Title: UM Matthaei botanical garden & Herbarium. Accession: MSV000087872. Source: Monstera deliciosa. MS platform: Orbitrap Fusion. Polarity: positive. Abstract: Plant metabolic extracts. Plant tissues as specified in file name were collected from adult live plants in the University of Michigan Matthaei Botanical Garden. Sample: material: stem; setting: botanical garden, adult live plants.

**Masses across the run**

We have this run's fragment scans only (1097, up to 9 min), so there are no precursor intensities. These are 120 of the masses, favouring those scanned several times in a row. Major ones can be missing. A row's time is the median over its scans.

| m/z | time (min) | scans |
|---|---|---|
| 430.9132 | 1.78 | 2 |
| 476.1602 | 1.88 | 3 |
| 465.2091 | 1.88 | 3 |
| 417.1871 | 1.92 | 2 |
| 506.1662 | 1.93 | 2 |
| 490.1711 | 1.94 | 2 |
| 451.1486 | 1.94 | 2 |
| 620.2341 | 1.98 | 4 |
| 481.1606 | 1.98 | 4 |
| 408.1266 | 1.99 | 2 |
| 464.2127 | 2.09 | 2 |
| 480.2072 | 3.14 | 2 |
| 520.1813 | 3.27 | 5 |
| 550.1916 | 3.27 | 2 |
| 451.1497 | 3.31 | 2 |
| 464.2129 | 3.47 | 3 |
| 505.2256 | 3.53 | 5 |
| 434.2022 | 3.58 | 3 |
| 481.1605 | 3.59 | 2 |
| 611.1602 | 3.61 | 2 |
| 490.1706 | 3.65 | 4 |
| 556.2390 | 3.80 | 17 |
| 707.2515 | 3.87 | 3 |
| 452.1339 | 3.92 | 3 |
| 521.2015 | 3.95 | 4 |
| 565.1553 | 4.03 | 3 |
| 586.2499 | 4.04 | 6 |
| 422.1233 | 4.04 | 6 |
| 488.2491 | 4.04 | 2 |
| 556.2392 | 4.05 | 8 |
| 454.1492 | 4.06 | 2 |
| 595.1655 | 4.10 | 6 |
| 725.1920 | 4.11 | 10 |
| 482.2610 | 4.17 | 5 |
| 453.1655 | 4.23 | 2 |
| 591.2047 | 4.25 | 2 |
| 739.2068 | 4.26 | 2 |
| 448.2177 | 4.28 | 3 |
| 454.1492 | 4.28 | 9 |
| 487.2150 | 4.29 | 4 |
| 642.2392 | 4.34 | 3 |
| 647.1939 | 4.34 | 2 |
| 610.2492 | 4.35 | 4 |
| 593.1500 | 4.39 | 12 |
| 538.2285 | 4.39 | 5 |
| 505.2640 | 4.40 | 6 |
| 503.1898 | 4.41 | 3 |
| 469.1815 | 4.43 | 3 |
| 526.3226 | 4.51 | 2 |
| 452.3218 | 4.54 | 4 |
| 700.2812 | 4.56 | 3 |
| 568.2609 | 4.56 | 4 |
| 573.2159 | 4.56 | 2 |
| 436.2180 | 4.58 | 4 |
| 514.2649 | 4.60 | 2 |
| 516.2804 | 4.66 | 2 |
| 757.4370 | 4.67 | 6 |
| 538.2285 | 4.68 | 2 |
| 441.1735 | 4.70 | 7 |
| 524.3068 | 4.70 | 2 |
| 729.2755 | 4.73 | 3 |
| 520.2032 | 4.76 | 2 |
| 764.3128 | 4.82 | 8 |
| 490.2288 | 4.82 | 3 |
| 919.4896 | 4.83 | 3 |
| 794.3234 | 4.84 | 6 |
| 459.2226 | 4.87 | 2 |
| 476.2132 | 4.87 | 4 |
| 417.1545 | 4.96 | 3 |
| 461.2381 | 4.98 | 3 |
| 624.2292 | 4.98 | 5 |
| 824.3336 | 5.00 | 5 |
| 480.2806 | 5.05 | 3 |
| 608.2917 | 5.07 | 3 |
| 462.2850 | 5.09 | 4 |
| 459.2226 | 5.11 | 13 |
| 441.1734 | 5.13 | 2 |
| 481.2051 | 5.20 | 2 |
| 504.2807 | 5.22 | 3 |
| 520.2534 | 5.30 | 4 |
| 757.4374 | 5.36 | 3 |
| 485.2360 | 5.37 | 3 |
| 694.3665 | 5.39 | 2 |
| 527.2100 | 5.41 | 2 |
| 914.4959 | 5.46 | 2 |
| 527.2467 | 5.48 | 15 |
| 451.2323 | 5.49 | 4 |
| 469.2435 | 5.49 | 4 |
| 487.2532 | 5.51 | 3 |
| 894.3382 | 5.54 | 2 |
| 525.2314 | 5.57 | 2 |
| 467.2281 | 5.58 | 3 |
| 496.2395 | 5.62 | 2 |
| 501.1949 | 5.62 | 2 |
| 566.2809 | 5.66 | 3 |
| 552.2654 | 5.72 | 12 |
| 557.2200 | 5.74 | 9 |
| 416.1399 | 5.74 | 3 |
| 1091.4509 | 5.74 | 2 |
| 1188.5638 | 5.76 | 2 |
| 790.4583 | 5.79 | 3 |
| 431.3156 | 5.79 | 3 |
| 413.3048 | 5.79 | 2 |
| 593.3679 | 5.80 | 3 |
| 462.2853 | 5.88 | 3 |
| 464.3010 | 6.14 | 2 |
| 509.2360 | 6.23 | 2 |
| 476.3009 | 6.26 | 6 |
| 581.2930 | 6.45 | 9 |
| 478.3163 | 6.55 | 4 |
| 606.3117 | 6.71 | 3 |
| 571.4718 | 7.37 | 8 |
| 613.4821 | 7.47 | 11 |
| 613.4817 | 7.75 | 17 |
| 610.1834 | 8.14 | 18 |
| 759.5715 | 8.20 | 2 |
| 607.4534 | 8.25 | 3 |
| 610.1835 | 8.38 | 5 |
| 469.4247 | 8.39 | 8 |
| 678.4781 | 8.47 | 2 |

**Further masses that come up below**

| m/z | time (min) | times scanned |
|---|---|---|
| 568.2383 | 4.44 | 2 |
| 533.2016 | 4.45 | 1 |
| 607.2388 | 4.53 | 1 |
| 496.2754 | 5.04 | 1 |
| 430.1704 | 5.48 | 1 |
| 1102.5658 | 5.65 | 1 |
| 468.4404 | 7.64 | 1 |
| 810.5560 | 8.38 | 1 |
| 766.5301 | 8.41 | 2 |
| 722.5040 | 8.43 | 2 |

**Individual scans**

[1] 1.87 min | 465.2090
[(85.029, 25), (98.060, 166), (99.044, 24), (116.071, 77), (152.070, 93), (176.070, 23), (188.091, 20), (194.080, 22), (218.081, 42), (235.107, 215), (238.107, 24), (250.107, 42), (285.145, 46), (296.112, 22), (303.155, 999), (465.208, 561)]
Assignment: Tentatively COC1=C(NC(CCC(N)=O)COC2OC(CO)C(O)C(O)C2O)CC(O)(CO)CC1=O or a related isomer (C19H32N2O11, [M+H]+).
Peaks:
- m/z 465.208 C19H33N2O11+ (precursor)
- m/z 303.155 C13H23N2O6+
- m/z 285.145 C13H21N2O5+
- m/z 250.107 C13H16NO4+
- m/z 235.107 C12H15N2O3+
- m/z 218.081 C12H12NO3+
- m/z 152.070 C8H10NO2+
- m/z 116.071 C5H10NO2+
- m/z 98.060 C5H8NO+
Possible structures for C19H32N2O11 [M+H]+ (probability):
- COC1=C(NC(CCC(N)=O)COC2OC(CO)C(O)C(O)C2O)CC(O)(CO)CC1=O: 0.38
- COC1=C(NC(CCC(N)=O)COC2C(CO)OC(O)C(O)C2O)CC(O)(CO)CC1=O: 0.18
- COC1=C(NC(CO)CCC(N)=O)CC(CO)(OC2C(CO)OC(O)C(O)C2O)CC1=O: 0.03
- not listed: 0.41

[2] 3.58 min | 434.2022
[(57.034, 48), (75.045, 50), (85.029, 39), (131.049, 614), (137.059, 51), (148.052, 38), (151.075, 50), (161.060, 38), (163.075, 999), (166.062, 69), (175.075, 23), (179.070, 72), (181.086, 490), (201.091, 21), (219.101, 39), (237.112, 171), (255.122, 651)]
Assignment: Tentatively COc1cc(C=CCO)ccc1OC(CO)COC1OC(CO)C(O)C(O)C1O or a related isomer (C19H28O10, [M+NH4]+).
Peaks:
- m/z 255.122 C13H19O5+
- m/z 237.112 C13H17O4+
- m/z 181.086 C10H13O3+
- m/z 179.070 C10H11O3+
- m/z 163.075 C10H11O2+
- m/z 151.075 C9H11O2+
- m/z 137.059 C8H9O2+
- m/z 131.049 C9H7O+
- m/z 75.045 C3H7O2+
- m/z 57.034 C3H5O+
Possible structures for C19H28O10 [M+NH4]+ (probability):
- COc1cc(C=CCO)ccc1OC(CO)COC1OC(CO)C(O)C(O)C1O: 0.28
- COc1cc(C=CCOC(CO)COC2OC(CO)C(O)C(O)C2O)ccc1O: 0.13
- not listed: 0.59

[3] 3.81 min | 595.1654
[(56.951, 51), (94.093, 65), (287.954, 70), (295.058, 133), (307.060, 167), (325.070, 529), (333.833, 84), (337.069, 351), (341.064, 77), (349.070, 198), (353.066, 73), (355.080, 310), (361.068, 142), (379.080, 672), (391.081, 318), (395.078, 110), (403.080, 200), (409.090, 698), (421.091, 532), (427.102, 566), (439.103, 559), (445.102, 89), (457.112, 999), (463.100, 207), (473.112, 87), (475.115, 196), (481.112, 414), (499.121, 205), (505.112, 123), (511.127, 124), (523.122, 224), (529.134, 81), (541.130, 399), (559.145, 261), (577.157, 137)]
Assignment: Vicenin 2, C27H30O15, [M+H]+, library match (level 2). SMILES O=c1cc(-c2ccc(O)cc2)oc2c(C3OC(CO)C(O)C(O)C3O)c(O)c(C3OC(CO)C(O)C(O)C3O)c(O)c12 Alternative with the same formula: 5,7-dihydroxy-3-(4-hydroxyphenyl)-6,8-bis[3,4,5-trihydroxy-6-(hydroxymethyl)oxan-2-yl]chromen-4-one (O=c1c(-c2ccc(O)cc2)coc2c(C3OC(CO)C(O)C(O)C3O)c(O)c(C3OC(CO)C(O)C(O)C3O)c(O)c12). (Flavonoids).
Peaks:
- m/z 559.145 C27H27O13+
- m/z 523.122 C27H23O11+
- m/z 505.112 C27H21O10+
- m/z 481.112 C25H21O10+
- m/z 457.112 C23H21O10+
- m/z 427.102 C22H19O9+
- m/z 355.080 C19H15O7+
- m/z 325.070 C18H13O6+
- m/z 307.060 C18H11O5+

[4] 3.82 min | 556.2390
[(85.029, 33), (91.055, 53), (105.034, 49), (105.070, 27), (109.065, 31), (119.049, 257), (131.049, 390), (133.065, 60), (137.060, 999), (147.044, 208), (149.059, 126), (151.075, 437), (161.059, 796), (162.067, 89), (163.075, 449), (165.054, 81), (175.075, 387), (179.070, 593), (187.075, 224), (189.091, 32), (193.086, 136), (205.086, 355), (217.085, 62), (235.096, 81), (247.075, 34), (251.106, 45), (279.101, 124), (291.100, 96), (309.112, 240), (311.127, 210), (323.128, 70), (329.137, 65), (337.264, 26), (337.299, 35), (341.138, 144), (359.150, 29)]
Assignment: Tentatively COc1cc(C(OC2OC(CO)C(O)C(O)C2O)C(CO)Oc2ccc(C=CCO)cc2OC)ccc1O or a related isomer (C26H34O12, [M+NH4]+).
Peaks:
- m/z 329.137 C19H21O5+
- m/z 279.101 C18H15O3+
- m/z 251.106 C17H15O2+
- m/z 235.096 C13H15O4+
- m/z 217.085 C13H13O3+
- m/z 205.086 C12H13O3+
- m/z 193.086 C11H13O3+
- m/z 187.075 C12H11O2+
- m/z 179.070 C10H11O3+
- m/z 175.075 C11H11O2+
- m/z 165.054 C9H9O3+
- m/z 163.075 C10H11O2+
- m/z 161.059 C10H9O2+
- m/z 151.075 C9H11O2+
- m/z 149.059 C9H9O2+
- m/z 147.044 C9H7O2+
- m/z 137.060 C8H9O2+
- m/z 133.065 C9H9O+
- m/z 131.049 C9H7O+
- m/z 119.049 C8H7O+
- m/z 105.034 C7H5O+
- m/z 91.055 C7H7+

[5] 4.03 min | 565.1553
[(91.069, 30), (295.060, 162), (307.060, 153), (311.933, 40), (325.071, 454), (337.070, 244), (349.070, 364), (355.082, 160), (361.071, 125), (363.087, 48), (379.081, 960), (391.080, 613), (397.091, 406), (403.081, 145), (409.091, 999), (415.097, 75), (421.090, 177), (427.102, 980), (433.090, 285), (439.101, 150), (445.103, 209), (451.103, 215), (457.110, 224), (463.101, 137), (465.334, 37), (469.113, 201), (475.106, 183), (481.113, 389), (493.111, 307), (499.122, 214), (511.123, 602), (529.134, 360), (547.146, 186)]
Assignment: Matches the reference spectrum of Isoschaftoside. Formula C26H28O14, ion [M+H]+, structure O=c1cc(-c2ccc(O)cc2)oc2c(C3OC(CO)C(O)C(O)C3O)c(O)c(C3OCC(O)C(O)C3O)c(O)c12. The isomer Schaftoside (O=c1cc(-c2ccc(O)cc2)oc2c(C3OCC(O)C(O)C3O)c(O)c(C3OC(CO)C(O)C(O)C3O)c(O)c12) fits about as well. (Flavonoids).
Peaks:
- m/z 529.134 C26H25O12+
- m/z 511.123 C26H23O11+
- m/z 499.122 C25H23O11+
- m/z 493.111 C26H21O10+
- m/z 481.113 C25H21O10+
- m/z 469.113 C24H21O10+
- m/z 463.101 C25H19O9+
- m/z 451.103 C24H19O9+
- m/z 439.101 C23H19O9+
- m/z 433.090 C24H17O8+
- m/z 427.102 C22H19O9+
- m/z 421.090 C23H17O8+
- m/z 403.081 C23H15O7+
- m/z 397.091 C21H17O8+
- m/z 355.082 C19H15O7+
- m/z 337.070 C19H13O6+
- m/z 325.071 C18H13O6+
- m/z 307.060 C18H11O5+
- m/z 295.060 C17H11O5+

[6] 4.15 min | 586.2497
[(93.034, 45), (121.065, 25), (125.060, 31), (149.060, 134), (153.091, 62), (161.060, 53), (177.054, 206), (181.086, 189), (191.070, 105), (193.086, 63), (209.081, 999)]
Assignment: Tentatively Citrusin B, COc1cc(C(O)C(CO)Oc2c(OC)cc(C=CCO)cc2OC)ccc1OC1OC(CO)C(O)C(O)C1O or a related isomer (C27H36O13, [M+NH4]+).
Peaks:
- m/z 209.081 C11H13O4+
- m/z 193.086 C11H13O3+
- m/z 191.070 C11H11O3+
- m/z 181.086 C10H13O3+
- m/z 177.054 C10H9O3+
- m/z 161.060 C10H9O2+
- m/z 153.091 C9H13O2+
- m/z 149.060 C9H9O2+
- m/z 93.034 C6H5O+
Possible structures for C27H36O13 [M+NH4]+ (probability):
- Citrusin B, COc1cc(C(O)C(CO)Oc2c(OC)cc(C=CCO)cc2OC)ccc1OC1OC(CO)C(O)C(O)C1O: 0.30
- Guaiacylglycerol beta-sinapyl ether 7-O-glucoside, COc1cc(C(OC2OC(CO)C(O)C(O)C2O)C(CO)Oc2c(OC)cc(C=CCO)cc2OC)ccc1O: 0.11
- COc1cc(C(O)C(CO)Oc2c(OC)cc(C=CCOC3OC(CO)C(O)C(O)C3O)cc2OC)ccc1O: 0.03
- not listed: 0.56

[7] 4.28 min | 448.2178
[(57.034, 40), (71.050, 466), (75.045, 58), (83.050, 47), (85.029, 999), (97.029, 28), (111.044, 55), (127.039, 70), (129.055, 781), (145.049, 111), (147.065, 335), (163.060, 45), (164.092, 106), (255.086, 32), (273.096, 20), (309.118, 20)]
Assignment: Tentatively CC1OC(OC2C(O)C(CO)OC(OCCc3ccccc3)C2O)C(O)C(O)C1O or a related isomer (C20H30O10, [M+NH4]+). Class: Organooxygen compounds.
Peaks:
- m/z 164.092 C6H14NO4+
- m/z 163.060 C6H11O5+
- m/z 147.065 C6H11O4+
- m/z 145.049 C6H9O4+
- m/z 129.055 C6H9O3+
- m/z 127.039 C6H7O3+
- m/z 111.044 C6H7O2+
- m/z 85.029 C4H5O2+
- m/z 83.050 C5H7O+
- m/z 75.045 C3H7O2+
- m/z 71.050 C4H7O+

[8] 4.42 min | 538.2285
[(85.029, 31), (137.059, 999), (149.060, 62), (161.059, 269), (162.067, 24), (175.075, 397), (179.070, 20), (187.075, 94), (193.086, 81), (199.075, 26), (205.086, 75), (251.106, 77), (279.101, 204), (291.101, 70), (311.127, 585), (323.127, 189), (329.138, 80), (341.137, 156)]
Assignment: [M+NH4]+, C26H32O11, COc1cc(C2Oc3c(OC)cc(C=CCO)cc3C2CO)ccc1OC1OC(CO)C(O)C(O)C1O, Dehydrodiconiferyl alcohol 4-O-beta-D-glucopyranoside [level 2] No standard was run, so an isomer is possible. Compound class: Phenylpropanoids and polyketides / 2-arylbenzofuran flavonoids.
Peaks:
- m/z 341.137 C20H21O5+
- m/z 329.138 C19H21O5+
- m/z 311.127 C19H19O4+
- m/z 291.101 C19H15O3+
- m/z 279.101 C18H15O3+
- m/z 251.106 C17H15O2+
- m/z 205.086 C12H13O3+
- m/z 199.075 C13H11O2+
- m/z 193.086 C11H13O3+
- m/z 187.075 C12H11O2+
- m/z 175.075 C11H11O2+
- m/z 161.059 C10H9O2+
- m/z 149.060 C9H9O2+
- m/z 137.059 C8H9O2+
- m/z 85.029 C4H5O2+

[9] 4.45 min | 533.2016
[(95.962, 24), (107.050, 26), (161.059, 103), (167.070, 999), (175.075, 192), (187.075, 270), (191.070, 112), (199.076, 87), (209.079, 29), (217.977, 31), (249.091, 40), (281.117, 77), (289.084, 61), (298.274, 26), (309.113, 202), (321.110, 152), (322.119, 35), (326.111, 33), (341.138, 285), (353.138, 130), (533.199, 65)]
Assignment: Tentatively COc1cc(C2Oc3c(OC)cc(C=CCO)cc3C2COC2OC(CO)C(O)C(O)C2O)cc(OC)c1O or a related isomer (C27H34O12, [M+H-H2O]+). Class: 2-arylbenzofuran flavonoids.
Peaks:
- m/z 533.199 C27H33O11+ (precursor)
- m/z 353.138 C21H21O5+
- m/z 341.138 C20H21O5+
- m/z 309.113 C19H17O4+
- m/z 281.117 C18H17O3+
- m/z 199.076 C13H11O2+
- m/z 191.070 C11H11O3+
- m/z 187.075 C12H11O2+
- m/z 175.075 C11H11O2+
- m/z 167.070 C9H11O3+
- m/z 161.059 C10H9O2+

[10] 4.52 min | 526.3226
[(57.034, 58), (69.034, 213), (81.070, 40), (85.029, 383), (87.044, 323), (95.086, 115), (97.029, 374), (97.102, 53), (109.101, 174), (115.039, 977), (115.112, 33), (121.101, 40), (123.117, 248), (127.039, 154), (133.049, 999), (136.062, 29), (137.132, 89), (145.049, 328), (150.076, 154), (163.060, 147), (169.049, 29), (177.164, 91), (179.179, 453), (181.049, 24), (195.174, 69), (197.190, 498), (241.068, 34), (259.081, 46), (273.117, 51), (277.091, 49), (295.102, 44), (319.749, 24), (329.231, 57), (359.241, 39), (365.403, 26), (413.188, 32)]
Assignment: Tentatively CC(O)CCC1C(C)CC(OC2OC(COC3OCC(O)(CO)C3O)C(O)C(O)C2O)CC1(C)C or a related isomer (C24H44O11, [M+NH4]+).
Peaks:
- m/z 295.102 C11H19O9+
- m/z 277.091 C11H17O8+
- m/z 259.081 C11H15O7+
- m/z 197.190 C13H25O+
- m/z 195.174 C13H23O+
- m/z 179.179 C13H23+
- m/z 177.164 C13H21+
- m/z 163.060 C6H11O5+
- m/z 150.076 C5H12NO4+
- m/z 145.049 C6H9O4+
- m/z 137.132 C10H17+
- m/z 133.049 C5H9O4+
- m/z 127.039 C6H7O3+
- m/z 123.117 C9H15+
- m/z 121.101 C9H13+
- m/z 115.039 C5H7O3+
- m/z 109.101 C8H13+
- m/z 97.102 C7H13+
- m/z 97.029 C5H5O2+
- m/z 95.086 C7H11+
- m/z 87.044 C4H7O2+
- m/z 85.029 C4H5O2+
- m/z 81.070 C6H9+
- m/z 69.034 C4H5O+
- m/z 57.034 C3H5O+

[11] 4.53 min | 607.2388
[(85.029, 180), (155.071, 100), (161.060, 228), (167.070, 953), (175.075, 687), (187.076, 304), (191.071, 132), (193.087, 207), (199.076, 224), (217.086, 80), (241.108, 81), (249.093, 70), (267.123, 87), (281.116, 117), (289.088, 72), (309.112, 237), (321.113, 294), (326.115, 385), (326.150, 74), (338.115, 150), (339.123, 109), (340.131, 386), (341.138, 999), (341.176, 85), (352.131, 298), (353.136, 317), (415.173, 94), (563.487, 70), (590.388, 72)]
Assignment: Tentatively Woorenoside II, COc1cc(C2Oc3c(OC)cc(C=CCOC4OC(CO)C(O)C(O)C4O)cc3C2COC(C)=O)cc(OC)c1OC or a related isomer (C30H38O13, [M+H]+). Class: 2-arylbenzofuran flavonoids.
Peaks:
- m/z 352.131 C21H20O5+•
- m/z 341.176 C21H25O4+
- m/z 341.138 C20H21O5+
- m/z 340.131 C20H20O5+•
- m/z 339.123 C20H19O5+
- m/z 338.115 C20H18O5+•
- m/z 326.115 C19H18O5+•
- m/z 321.113 C20H17O4+
- m/z 309.112 C19H17O4+
- m/z 267.123 C14H19O5+
- m/z 241.108 C12H17O5+
- m/z 217.086 C13H13O3+
- m/z 193.087 C11H13O3+
- m/z 175.075 C11H11O2+
- m/z 167.070 C9H11O3+
- m/z 161.060 C10H9O2+
- m/z 155.071 C8H11O3+
- m/z 85.029 C4H5O2+

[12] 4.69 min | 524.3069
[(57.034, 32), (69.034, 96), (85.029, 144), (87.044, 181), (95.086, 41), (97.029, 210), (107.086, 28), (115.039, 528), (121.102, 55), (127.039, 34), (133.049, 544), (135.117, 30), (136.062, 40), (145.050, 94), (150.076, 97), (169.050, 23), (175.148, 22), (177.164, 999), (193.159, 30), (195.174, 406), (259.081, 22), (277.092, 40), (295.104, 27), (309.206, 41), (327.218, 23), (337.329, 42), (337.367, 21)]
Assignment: C24H42O11, [M+NH4]+, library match (level 2). SMILES CC(O)C=CC1C(C)CC(OC2OC(COC3OCC(O)(CO)C3O)C(O)C(O)C2O)CC1(C)C Regioisomers cannot be ruled out by MS2. (Lipids and lipid-like molecules > Prenol lipids).
Peaks:
- m/z 295.104 C11H19O9+
- m/z 277.092 C11H17O8+
- m/z 259.081 C11H15O7+
- m/z 195.174 C13H23O+
- m/z 177.164 C13H21+
- m/z 150.076 C5H12NO4+
- m/z 145.050 C6H9O4+
- m/z 135.117 C10H15+
- m/z 133.049 C5H9O4+
- m/z 127.039 C6H7O3+
- m/z 121.102 C9H13+
- m/z 115.039 C5H7O3+
- m/z 97.029 C5H5O2+
- m/z 87.044 C4H7O2+
- m/z 85.029 C4H5O2+

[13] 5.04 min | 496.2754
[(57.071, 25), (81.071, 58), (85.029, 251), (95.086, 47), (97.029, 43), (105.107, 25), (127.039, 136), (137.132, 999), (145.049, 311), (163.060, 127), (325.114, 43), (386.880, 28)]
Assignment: Tentatively Jasminoside N, CC(C)=CCCC(C)=CCOC1OC(COC2OC(CO)C(O)C(O)C2O)C(O)C(O)C1O or a related isomer (C22H38O11, [M+NH4]+).
Peaks:
- m/z 325.114 C12H21O10+
- m/z 163.060 C6H11O5+
- m/z 145.049 C6H9O4+
- m/z 137.132 C10H17+
- m/z 127.039 C6H7O3+
- m/z 97.029 C5H5O2+
- m/z 95.086 C7H11+
- m/z 85.029 C4H5O2+
- m/z 81.071 C6H9+
Possible structures for C22H38O11 [M+NH4]+ (probability):
- Jasminoside N, CC(C)=CCCC(C)=CCOC1OC(COC2OC(CO)C(O)C(O)C2O)C(O)C(O)C1O: 0.12
- C=CC(C)(CCC=C(C)C)OC1OC(CO)C(OC2OC(CO)C(O)C(O)C2O)C(O)C1O: 0.09
- CC(C)=CCCC(C)=CCOC1OC(CO)C(OC2OC(CO)C(O)C(O)C2O)C(O)C1O: 0.06
- C=CC(C)(CCC=C(C)C)OC1OC(COC2OC(CO)C(O)C(O)C2O)C(O)C(O)C1O (in silico): 0.03
- not listed: 0.70

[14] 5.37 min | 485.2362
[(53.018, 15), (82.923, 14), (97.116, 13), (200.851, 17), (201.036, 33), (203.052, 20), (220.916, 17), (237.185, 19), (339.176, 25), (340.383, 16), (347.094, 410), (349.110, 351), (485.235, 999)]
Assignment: Tentatively Linalool-3-Rutinoside, C=CC(C)(CCC=C(C)C)OC1OC(COC2OC(C)C(O)C(O)C2O)C(O)C(O)C1O or a related isomer (C22H38O10, [M+Na]+).
Peaks:
- m/z 485.235 C22H38NaO10+ (precursor)
- m/z 349.110 C12H22NaO10+
- m/z 347.094 C12H20NaO10+
- m/z 237.185 C15H25O2+
- m/z 203.052 C6H12NaO6+
- m/z 201.036 C6H10NaO6+
Possible structures for C22H38O10 [M+Na]+ (probability):
- Linalool-3-Rutinoside, C=CC(C)(CCC=C(C)C)OC1OC(COC2OC(C)C(O)C(O)C2O)C(O)C(O)C1O: 0.27
- C=CC(C)(CCC=C(C)C)OC1OC(CO)C(O)C(OC2OC(C)C(O)C(O)C2O)C1O: 0.05
- C=CC(C)(CCC=C(C)C)OC1OC(CO)C(O)C(O)C1OC1OC(C)C(O)C(O)C1O: 0.04
- not listed: 0.64

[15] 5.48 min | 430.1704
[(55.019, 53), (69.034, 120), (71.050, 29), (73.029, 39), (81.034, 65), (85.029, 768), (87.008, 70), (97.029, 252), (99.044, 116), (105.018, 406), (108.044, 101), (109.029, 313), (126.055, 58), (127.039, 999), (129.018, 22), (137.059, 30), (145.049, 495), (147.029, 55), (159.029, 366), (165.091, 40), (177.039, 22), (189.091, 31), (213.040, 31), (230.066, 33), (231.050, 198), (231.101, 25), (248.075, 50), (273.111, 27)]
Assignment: Tentatively C=CCc1ccc(OC2OC(COC(=O)CC(=O)O)C(O)C(O)C2O)c(OC)c1 or a related isomer (C19H24O10, [M+NH4]+).
Peaks:
- m/z 248.075 C9H14NO7+
- m/z 231.050 C9H11O7+
- m/z 165.091 C10H13O2+
- m/z 159.029 C6H7O5+
- m/z 147.029 C5H7O5+
- m/z 145.049 C6H9O4+
- m/z 127.039 C6H7O3+
- m/z 109.029 C6H5O2+
- m/z 105.018 C3H5O4+
- m/z 99.044 C5H7O2+
- m/z 97.029 C5H5O2+
- m/z 87.008 C3H3O3+
- m/z 85.029 C4H5O2+
- m/z 81.034 C5H5O+
- m/z 69.034 C4H5O+
- m/z 55.019 C3H3O+
Possible structures for C19H24O10 [M+NH4]+ (probability):
- C=CCc1ccc(OC2OC(COC(=O)CC(=O)O)C(O)C(O)C2O)c(OC)c1: 0.26
- not listed: 0.74

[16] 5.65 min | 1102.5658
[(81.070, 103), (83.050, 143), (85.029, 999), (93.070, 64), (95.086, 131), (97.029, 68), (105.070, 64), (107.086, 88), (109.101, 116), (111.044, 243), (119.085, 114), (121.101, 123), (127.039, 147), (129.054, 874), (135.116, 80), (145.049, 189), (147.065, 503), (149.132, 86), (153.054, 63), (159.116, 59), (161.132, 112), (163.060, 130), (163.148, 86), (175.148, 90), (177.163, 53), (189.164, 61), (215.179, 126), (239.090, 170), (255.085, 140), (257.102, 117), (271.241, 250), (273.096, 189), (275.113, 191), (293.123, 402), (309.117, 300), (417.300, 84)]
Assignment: Capsianoside ii, C50H84O25, [M+NH4]+, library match (level 2). SMILES C=CC(C)(CCC=C(C)CCC=C(C)CCC=C(C)COC1OC(C)C(O)C(OC2OC(COC3OC(C)C(O)C(O)C3O)C(O)C(O)C2O)C1O)OC1OC(CO)C(O)C(O)C1OC1OC(CO)C(O)C(O)C1O A positional isomer or stereoisomer could give the same spectrum. Class: Lipids and lipid-like molecules > Prenol lipids.
Peaks:
- m/z 417.300 C26H41O4+
- m/z 309.117 C12H21O9+
- m/z 293.123 C12H21O8+
- m/z 275.113 C12H19O7+
- m/z 273.096 C12H17O7+
- m/z 271.241 C20H31+
- m/z 257.102 C12H17O6+
- m/z 215.179 C16H23+
- m/z 189.164 C14H21+
- m/z 177.163 C13H21+
- m/z 175.148 C13H19+
- m/z 163.148 C12H19+
- m/z 163.060 C6H11O5+
- m/z 161.132 C12H17+
- m/z 159.116 C12H15+
- m/z 153.054 C8H9O3+
- m/z 149.132 C11H17+
- m/z 147.065 C6H11O4+
- m/z 145.049 C6H9O4+
- m/z 135.116 C10H15+
- m/z 129.054 C6H9O3+
- m/z 127.039 C6H7O3+
- m/z 121.101 C9H13+
- m/z 119.085 C9H11+
- m/z 111.044 C6H7O2+
- m/z 109.101 C8H13+
- m/z 107.086 C8H11+
- m/z 95.086 C7H11+
- m/z 93.070 C7H9+
- m/z 85.029 C4H5O2+
- m/z 83.050 C5H7O+
- m/z 81.070 C6H9+

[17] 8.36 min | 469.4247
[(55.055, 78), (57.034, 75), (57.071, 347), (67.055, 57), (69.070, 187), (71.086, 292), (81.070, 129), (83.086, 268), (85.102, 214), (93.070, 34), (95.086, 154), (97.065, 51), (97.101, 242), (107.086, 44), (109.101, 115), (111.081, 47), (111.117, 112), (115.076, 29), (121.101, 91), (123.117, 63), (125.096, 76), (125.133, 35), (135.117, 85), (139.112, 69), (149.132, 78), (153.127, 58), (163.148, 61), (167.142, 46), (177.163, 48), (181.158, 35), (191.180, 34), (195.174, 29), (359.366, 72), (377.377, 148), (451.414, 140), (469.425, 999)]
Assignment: Probably MG 26:1, C29H56O4, as [M+H]+.
Peaks:
- m/z 469.425 C29H57O4+ (precursor)
- m/z 451.414 C29H55O3+
- m/z 377.377 C26H49O+
- m/z 359.366 C26H47+
- m/z 195.174 C13H23O+
- m/z 191.180 C14H23+
- m/z 181.158 C12H21O+
- m/z 177.163 C13H21+
- m/z 167.142 C11H19O+
- m/z 163.148 C12H19+
- m/z 153.127 C10H17O+
- m/z 149.132 C11H17+
- m/z 139.112 C9H15O+
- m/z 135.117 C10H15+
- m/z 125.133 C9H17+
- m/z 125.096 C8H13O+
- m/z 123.117 C9H15+
- m/z 121.101 C9H13+
- m/z 115.076 C6H11O2+
- m/z 111.117 C8H15+
- m/z 111.081 C7H11O+
- m/z 109.101 C8H13+
- m/z 107.086 C8H11+
- m/z 97.101 C7H13+
- m/z 97.065 C6H9O+
- m/z 95.086 C7H11+
- m/z 93.070 C7H9+
- m/z 85.102 C6H13+
- m/z 83.086 C6H11+
- m/z 81.070 C6H9+
- m/z 71.086 C5H11+
- m/z 69.070 C5H9+
- m/z 67.055 C5H7+
- m/z 57.071 C4H9+
- m/z 57.034 C3H5O+
- m/z 55.055 C4H7+

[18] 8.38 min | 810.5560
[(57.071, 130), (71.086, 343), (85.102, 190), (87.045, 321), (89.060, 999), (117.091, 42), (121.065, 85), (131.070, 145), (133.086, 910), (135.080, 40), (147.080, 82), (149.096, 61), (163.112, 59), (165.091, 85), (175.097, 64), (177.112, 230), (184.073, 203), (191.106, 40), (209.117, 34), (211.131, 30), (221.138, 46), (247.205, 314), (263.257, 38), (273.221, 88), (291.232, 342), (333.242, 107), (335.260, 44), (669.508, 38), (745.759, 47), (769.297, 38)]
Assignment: Tentatively CCCCCCCCCc1ccc(OCCOCCOCCOCCOCCOCCOCCOCCOCCOCCOCCOCCOCCO)cc1 or a related isomer (C41H76O14, [M+NH4]+).
Peaks:
- m/z 333.242 C21H33O3+
- m/z 291.232 C19H31O2+
- m/z 273.221 C19H29O+
- m/z 247.205 C17H27O+
- m/z 221.138 C10H21O5+
- m/z 191.106 C12H15O2+
- m/z 177.112 C8H17O4+
- m/z 175.097 C8H15O4+
- m/z 165.091 C10H13O2+
- m/z 163.112 C11H15O+
- m/z 149.096 C10H13O+
- m/z 147.080 C10H11O+
- m/z 133.086 C6H13O3+
- m/z 131.070 C6H11O3+
- m/z 121.065 C8H9O+
- m/z 117.091 C6H13O2+
- m/z 89.060 C4H9O2+
- m/z 87.045 C4H7O2+
- m/z 85.102 C6H13+
- m/z 71.086 C5H11+
- m/z 57.071 C4H9+
Possible structures for C41H76O14 [M+NH4]+ (probability):
- CCCCCCCCCc1ccc(OCCOCCOCCOCCOCCOCCOCCOCCOCCOCCOCCOCCOCCO)cc1: 0.23
- CCCCCCC(C)(C)c1ccc(OCCOCCOCCOCCOCCOCCOCCOCCOCCOCCOCCOCCOCCO)cc1: 0.05
- CCC(C)CCC(CC)c1ccc(OCCOCCOCCOCCOCCOCCOCCOCCOCCOCCOCCOCCOCCO)cc1: 0.05
- CCCCCC(C)(CC)c1ccc(OCCOCCOCCOCCOCCOCCOCCOCCOCCOCCOCCOCCOCCO)cc1: 0.03
- not listed: 0.64

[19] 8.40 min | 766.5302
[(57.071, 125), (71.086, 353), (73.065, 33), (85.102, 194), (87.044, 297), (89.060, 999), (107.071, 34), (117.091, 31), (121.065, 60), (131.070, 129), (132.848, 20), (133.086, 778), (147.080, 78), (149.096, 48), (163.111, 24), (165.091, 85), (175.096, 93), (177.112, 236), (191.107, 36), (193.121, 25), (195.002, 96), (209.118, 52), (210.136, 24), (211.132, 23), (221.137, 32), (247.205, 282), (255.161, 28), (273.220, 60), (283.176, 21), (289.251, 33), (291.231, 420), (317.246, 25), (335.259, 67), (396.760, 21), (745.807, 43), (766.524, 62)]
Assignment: Tentatively CCCCCCCCCc1ccc(OCCOCCOCCOCCOCCOCCOCCOCCOCCOCCOCCOCCO)cc1 or a related isomer (C39H72O13, [M+NH4]+).
Peaks:
- m/z 766.524 C39H76NO13+ (precursor)
- m/z 335.259 C21H35O3+
- m/z 291.231 C19H31O2+
- m/z 273.220 C19H29O+
- m/z 247.205 C17H27O+
- m/z 209.118 C12H17O3+
- m/z 177.112 C8H17O4+
- m/z 175.096 C8H15O4+
- m/z 165.091 C10H13O2+
- m/z 149.096 C10H13O+
- m/z 147.080 C10H11O+
- m/z 133.086 C6H13O3+
- m/z 131.070 C6H11O3+
- m/z 121.065 C8H9O+
- m/z 89.060 C4H9O2+
- m/z 87.044 C4H7O2+
- m/z 85.102 C6H13+
- m/z 71.086 C5H11+
- m/z 57.071 C4H9+
Possible structures for C39H72O13 [M+NH4]+ (probability):
- CCCCCCCCCc1ccc(OCCOCCOCCOCCOCCOCCOCCOCCOCCOCCOCCOCCO)cc1: 0.33
- CCCCCCC(C)(C)c1ccc(OCCOCCOCCOCCOCCOCCOCCOCCOCCOCCOCCOCCO)cc1: 0.04
- not listed: 0.63

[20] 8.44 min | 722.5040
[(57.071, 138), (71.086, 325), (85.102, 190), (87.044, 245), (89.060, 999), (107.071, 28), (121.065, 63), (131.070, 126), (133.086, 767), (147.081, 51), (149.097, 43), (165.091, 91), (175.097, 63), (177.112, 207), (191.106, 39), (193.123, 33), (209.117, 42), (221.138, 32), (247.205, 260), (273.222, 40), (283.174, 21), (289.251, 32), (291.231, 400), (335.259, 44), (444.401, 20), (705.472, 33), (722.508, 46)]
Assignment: Tentatively CCCCCCCCCc1ccc(OCCOCCOCCOCCOCCOCCOCCOCCOCCOCCOCCO)cc1 or a related isomer (C37H68O12, [M+NH4]+). Class: Phenol ethers.
Peaks:
- m/z 722.508 C37H72NO12+ (precursor)
- m/z 335.259 C21H35O3+
- m/z 291.231 C19H31O2+
- m/z 247.205 C17H27O+
- m/z 209.117 C12H17O3+
- m/z 177.112 C8H17O4+
- m/z 175.097 C8H15O4+
- m/z 165.091 C10H13O2+
- m/z 149.097 C10H13O+
- m/z 147.081 C10H11O+
- m/z 133.086 C6H13O3+
- m/z 131.070 C6H11O3+
- m/z 121.065 C8H9O+
- m/z 89.060 C4H9O2+
- m/z 87.044 C4H7O2+
- m/z 85.102 C6H13+
- m/z 71.086 C5H11+
- m/z 57.071 C4H9+
Possible structures for C37H68O12 [M+NH4]+ (probability):
- CCCCCCCCCc1ccc(OCCOCCOCCOCCOCCOCCOCCOCCOCCOCCOCCO)cc1: 0.37
- CCCCCCC(C)(C)c1ccc(OCCOCCOCCOCCOCCOCCOCCOCCOCCOCCOCCO)cc1: 0.11
- CCC(C)CCC(CC)c1ccc(OCCOCCOCCOCCOCCOCCOCCOCCOCCOCCOCCO)cc1: 0.06
- not listed: 0.46

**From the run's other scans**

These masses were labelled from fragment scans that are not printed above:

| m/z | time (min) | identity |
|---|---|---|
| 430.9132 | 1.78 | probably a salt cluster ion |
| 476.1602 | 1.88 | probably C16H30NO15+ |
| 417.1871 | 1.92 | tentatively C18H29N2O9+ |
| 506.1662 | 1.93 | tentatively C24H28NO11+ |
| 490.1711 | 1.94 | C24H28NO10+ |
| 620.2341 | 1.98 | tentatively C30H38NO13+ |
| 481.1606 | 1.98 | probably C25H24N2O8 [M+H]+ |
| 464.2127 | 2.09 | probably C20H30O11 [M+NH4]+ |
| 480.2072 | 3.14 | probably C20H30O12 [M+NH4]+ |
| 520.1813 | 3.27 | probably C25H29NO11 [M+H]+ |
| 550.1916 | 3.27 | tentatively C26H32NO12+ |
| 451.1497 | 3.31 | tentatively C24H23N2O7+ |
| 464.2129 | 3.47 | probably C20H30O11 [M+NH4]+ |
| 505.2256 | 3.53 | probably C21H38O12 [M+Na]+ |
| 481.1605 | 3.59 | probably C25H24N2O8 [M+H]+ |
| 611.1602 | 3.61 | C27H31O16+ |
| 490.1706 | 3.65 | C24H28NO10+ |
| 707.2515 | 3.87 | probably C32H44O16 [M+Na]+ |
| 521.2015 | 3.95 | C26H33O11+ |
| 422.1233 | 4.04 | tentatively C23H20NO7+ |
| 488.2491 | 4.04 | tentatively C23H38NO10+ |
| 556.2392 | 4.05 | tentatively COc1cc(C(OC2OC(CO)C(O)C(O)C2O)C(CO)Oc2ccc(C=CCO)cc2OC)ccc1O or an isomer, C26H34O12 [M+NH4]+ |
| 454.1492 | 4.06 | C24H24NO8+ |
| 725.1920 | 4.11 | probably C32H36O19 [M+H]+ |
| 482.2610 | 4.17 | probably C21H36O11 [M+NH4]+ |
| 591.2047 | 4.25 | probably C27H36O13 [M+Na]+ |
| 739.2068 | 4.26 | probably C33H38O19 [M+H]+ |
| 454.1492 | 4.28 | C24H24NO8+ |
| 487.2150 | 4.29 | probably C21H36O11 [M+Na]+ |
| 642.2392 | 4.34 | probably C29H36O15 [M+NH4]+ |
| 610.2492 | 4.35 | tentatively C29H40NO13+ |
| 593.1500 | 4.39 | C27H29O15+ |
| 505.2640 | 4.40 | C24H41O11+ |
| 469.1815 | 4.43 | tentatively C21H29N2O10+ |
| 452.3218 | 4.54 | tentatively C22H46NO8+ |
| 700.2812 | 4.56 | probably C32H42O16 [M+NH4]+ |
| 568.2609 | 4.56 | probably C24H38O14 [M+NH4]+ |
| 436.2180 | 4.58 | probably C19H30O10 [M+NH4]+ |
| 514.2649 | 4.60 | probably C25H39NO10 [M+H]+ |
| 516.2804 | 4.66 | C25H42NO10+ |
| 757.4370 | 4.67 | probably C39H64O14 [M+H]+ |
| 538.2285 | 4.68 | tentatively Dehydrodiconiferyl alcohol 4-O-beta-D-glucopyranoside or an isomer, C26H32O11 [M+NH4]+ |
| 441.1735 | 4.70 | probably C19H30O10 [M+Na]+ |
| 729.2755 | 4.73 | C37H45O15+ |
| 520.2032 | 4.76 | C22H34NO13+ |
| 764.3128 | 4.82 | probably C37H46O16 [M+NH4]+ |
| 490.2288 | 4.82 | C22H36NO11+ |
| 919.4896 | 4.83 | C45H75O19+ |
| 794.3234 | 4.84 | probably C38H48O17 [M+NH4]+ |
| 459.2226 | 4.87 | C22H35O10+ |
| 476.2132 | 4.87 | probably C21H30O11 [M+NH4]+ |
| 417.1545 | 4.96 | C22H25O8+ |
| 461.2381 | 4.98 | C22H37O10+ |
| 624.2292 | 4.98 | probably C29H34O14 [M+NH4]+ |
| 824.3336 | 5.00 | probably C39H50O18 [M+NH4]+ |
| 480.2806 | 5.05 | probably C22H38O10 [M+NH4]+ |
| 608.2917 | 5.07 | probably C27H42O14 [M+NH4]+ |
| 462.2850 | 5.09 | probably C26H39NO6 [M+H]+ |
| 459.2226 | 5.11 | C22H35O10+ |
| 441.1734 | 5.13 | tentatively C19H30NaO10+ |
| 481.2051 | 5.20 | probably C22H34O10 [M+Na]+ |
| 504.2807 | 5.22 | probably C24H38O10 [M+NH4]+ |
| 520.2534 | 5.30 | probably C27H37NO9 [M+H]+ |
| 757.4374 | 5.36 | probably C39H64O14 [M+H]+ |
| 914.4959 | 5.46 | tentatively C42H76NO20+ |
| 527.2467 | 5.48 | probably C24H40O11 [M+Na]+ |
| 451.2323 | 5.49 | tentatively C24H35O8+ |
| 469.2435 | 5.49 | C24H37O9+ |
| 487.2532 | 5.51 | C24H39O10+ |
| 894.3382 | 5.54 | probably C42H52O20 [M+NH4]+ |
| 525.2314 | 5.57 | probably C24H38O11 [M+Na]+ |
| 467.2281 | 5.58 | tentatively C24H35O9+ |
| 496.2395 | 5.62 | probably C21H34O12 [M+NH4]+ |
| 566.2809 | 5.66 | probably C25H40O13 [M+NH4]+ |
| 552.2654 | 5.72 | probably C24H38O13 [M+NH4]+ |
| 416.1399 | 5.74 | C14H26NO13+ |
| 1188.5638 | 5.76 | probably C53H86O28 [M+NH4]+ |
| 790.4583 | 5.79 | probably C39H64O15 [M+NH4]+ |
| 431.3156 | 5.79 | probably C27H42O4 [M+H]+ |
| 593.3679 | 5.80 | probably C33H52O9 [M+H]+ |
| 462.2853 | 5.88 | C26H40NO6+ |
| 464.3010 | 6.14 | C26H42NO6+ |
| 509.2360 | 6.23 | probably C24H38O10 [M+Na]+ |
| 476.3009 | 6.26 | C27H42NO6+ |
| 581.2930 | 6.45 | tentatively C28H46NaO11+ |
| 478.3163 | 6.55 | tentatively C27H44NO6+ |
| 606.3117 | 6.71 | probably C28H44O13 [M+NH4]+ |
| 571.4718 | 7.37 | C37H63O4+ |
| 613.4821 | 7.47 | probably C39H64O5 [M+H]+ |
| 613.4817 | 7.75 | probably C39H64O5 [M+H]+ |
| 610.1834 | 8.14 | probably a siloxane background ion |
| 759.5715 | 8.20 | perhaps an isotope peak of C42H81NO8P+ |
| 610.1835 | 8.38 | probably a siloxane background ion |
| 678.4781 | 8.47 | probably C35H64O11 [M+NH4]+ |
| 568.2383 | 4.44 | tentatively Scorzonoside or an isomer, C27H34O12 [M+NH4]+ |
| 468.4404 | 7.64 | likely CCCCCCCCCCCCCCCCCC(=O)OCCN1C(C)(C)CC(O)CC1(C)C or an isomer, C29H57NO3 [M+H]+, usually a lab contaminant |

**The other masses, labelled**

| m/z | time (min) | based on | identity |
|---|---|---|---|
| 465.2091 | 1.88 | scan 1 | tentatively COC1=C(NC(CCC(N)=O)COC2OC(CO)C(O)C(O)C2O)CC(O)(CO)CC1=O or an isomer, C19H32N2O11 [M+H]+ |
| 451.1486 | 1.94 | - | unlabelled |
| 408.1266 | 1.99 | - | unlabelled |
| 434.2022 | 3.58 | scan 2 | tentatively COc1cc(C=CCO)ccc1OC(CO)COC1OC(CO)C(O)C(O)C1O or an isomer, C19H28O10 [M+NH4]+ |
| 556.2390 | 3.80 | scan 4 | tentatively COc1cc(C(OC2OC(CO)C(O)C(O)C2O)C(CO)Oc2ccc(C=CCO)cc2OC)ccc1O or an isomer, C26H34O12 [M+NH4]+ |
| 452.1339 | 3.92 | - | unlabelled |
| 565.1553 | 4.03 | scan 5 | putatively Isoschaftoside or an isomer, C26H28O14 [M+H]+ |
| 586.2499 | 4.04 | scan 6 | tentatively Citrusin B or an isomer, C27H36O13 [M+NH4]+ |
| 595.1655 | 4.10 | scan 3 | putatively Vicenin 2 or an isomer, C27H30O15 [M+H]+ |
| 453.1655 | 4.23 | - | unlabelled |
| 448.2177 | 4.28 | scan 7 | tentatively CC1OC(OC2C(O)C(CO)OC(OCCc3ccccc3)C2O)C(O)C(O)C1O or an isomer, C20H30O10 [M+NH4]+ |
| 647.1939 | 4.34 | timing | probably [M+Na]+ of the molecule that gives 642.2392 (C29H36O15) |
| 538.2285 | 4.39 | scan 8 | putatively Dehydrodiconiferyl alcohol 4-O-beta-D-glucopyranoside or an isomer, C26H32O11 [M+NH4]+ |
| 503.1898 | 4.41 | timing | probably [M+H-H2O]+ of the molecule that gives 538.2285 (C26H32O11) |
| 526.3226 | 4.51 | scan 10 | tentatively CC(O)CCC1C(C)CC(OC2OC(COC3OCC(O)(CO)C3O)C(O)C(O)C2O)CC1(C)C or an isomer, C24H44O11 [M+NH4]+ |
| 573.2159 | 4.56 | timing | probably [M+Na]+ of the molecule that gives 568.2609 (C24H38O14) |
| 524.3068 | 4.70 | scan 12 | putatively CC(O)C=CC1C(C)CC(OC2OC(COC3OCC(O)(CO)C3O)C(O)C(O)C2O)CC1(C)C or an isomer, C24H42O11 [M+NH4]+ |
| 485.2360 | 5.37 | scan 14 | tentatively Linalool-3-Rutinoside or an isomer, C22H38O10 [M+Na]+ |
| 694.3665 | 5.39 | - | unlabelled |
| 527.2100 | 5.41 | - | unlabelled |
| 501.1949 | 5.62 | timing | probably [M+Na]+ of the molecule that gives 496.2395 (C21H34O12) |
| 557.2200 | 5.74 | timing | probably [M+Na]+ of the molecule that gives 552.2654 (C24H38O13) |
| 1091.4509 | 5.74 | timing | probably [2M+Na]+ of the molecule that gives 552.2654 (C24H38O13) |
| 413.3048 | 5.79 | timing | probably [M+H-H2O]+ of the molecule that gives 431.3156 (C27H42O4) |
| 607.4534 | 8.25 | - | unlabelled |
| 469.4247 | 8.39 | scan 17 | likely MG 26:1, C29H56O4 [M+H]+ |
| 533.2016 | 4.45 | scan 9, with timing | tentatively COc1cc(C2Oc3c(OC)cc(C=CCO)cc3C2COC2OC(CO)C(O)C(O)C2O)cc(OC)c1O or an isomer, C27H34O12 [M+H-H2O]+, though it may just be [M+H-H2O]+ of the molecule that gives 568.2383 (tentatively Scorzonoside or an isomer) |
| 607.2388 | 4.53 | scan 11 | tentatively Woorenoside II or an isomer, C30H38O13 [M+H]+ |
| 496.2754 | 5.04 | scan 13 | tentatively Jasminoside N or an isomer, C22H38O11 [M+NH4]+ |
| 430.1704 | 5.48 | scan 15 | tentatively C=CCc1ccc(OC2OC(COC(=O)CC(=O)O)C(O)C(O)C2O)c(OC)c1 or an isomer, C19H24O10 [M+NH4]+ |
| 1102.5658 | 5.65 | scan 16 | putatively Capsianoside ii or an isomer, C50H84O25 [M+NH4]+ |
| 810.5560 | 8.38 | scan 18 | tentatively CCCCCCCCCc1ccc(OCCOCCOCCOCCOCCOCCOCCOCCOCCOCCOCCOCCOCCO)cc1 or an isomer, C41H76O14 [M+NH4]+, usually a lab contaminant |
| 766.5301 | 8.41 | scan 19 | tentatively CCCCCCCCCc1ccc(OCCOCCOCCOCCOCCOCCOCCOCCOCCOCCOCCOCCO)cc1 or an isomer, C39H72O13 [M+NH4]+, usually a lab contaminant |
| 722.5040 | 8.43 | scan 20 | tentatively CCCCCCCCCc1ccc(OCCOCCOCCOCCOCCOCCOCCOCCOCCOCCOCCO)cc1 or an isomer, C37H68O12 [M+NH4]+, usually a lab contaminant |

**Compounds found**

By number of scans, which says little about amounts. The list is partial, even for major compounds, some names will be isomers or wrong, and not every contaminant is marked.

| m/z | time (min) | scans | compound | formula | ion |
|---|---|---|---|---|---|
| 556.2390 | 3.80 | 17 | tentatively COc1cc(C(OC2OC(CO)C(O)C(O)C2O)C(CO)Oc2ccc(C=CCO)cc2OC)ccc1O or an isomer | C26H34O12 | [M+NH4]+ |
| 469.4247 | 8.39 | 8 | likely MG 26:1 | C29H56O4 | [M+H]+ |
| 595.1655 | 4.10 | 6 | putatively Vicenin 2 or an isomer | C27H30O15 | [M+H]+ |
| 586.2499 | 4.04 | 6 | tentatively Citrusin B or an isomer | C27H36O13 | [M+NH4]+ |
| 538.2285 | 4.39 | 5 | putatively Dehydrodiconiferyl alcohol 4-O-beta-D-glucopyranoside or an isomer | C26H32O11 | [M+NH4]+ |
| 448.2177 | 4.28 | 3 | tentatively CC1OC(OC2C(O)C(CO)OC(OCCc3ccccc3)C2O)C(O)C(O)C1O or an isomer | C20H30O10 | [M+NH4]+ |
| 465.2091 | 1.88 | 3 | tentatively COC1=C(NC(CCC(N)=O)COC2OC(CO)C(O)C(O)C2O)CC(O)(CO)CC1=O or an isomer | C19H32N2O11 | [M+H]+ |
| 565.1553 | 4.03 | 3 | putatively Isoschaftoside or an isomer | C26H28O14 | [M+H]+ |
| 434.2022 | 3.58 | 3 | tentatively COc1cc(C=CCO)ccc1OC(CO)COC1OC(CO)C(O)C(O)C1O or an isomer | C19H28O10 | [M+NH4]+ |
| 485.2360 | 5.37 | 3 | tentatively Linalool-3-Rutinoside or an isomer | C22H38O10 | [M+Na]+ |
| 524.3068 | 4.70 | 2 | putatively CC(O)C=CC1C(C)CC(OC2OC(COC3OCC(O)(CO)C3O)C(O)C(O)C2O)CC1(C)C or an isomer | C24H42O11 | [M+NH4]+ |
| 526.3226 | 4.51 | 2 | tentatively CC(O)CCC1C(C)CC(OC2OC(COC3OCC(O)(CO)C3O)C(O)C(O)C2O)CC1(C)C or an isomer | C24H44O11 | [M+NH4]+ |
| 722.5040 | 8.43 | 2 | tentatively CCCCCCCCCc1ccc(OCCOCCOCCOCCOCCOCCOCCOCCOCCOCCOCCO)cc1 or an isomer, usually a lab contaminant | C37H68O12 | [M+NH4]+ |
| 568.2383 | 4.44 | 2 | tentatively Scorzonoside or an isomer | C27H34O12 | [M+NH4]+ |
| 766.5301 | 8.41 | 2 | tentatively CCCCCCCCCc1ccc(OCCOCCOCCOCCOCCOCCOCCOCCOCCOCCOCCOCCO)cc1 or an isomer, usually a lab contaminant | C39H72O13 | [M+NH4]+ |
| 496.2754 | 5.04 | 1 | tentatively Jasminoside N or an isomer | C22H38O11 | [M+NH4]+ |
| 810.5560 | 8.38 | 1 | tentatively CCCCCCCCCc1ccc(OCCOCCOCCOCCOCCOCCOCCOCCOCCOCCOCCOCCOCCO)cc1 or an isomer, usually a lab contaminant | C41H76O14 | [M+NH4]+ |
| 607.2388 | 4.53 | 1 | tentatively Woorenoside II or an isomer | C30H38O13 | [M+H]+ |
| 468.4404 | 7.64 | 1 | likely CCCCCCCCCCCCCCCCCC(=O)OCCN1C(C)(C)CC(O)CC1(C)C or an isomer, usually a lab contaminant | C29H57NO3 | [M+H]+ |
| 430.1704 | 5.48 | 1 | tentatively C=CCc1ccc(OC2OC(COC(=O)CC(=O)O)C(O)C(O)C2O)c(OC)c1 or an isomer | C19H24O10 | [M+NH4]+ |
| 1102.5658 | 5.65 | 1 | putatively Capsianoside ii or an isomer | C50H84O25 | [M+NH4]+ |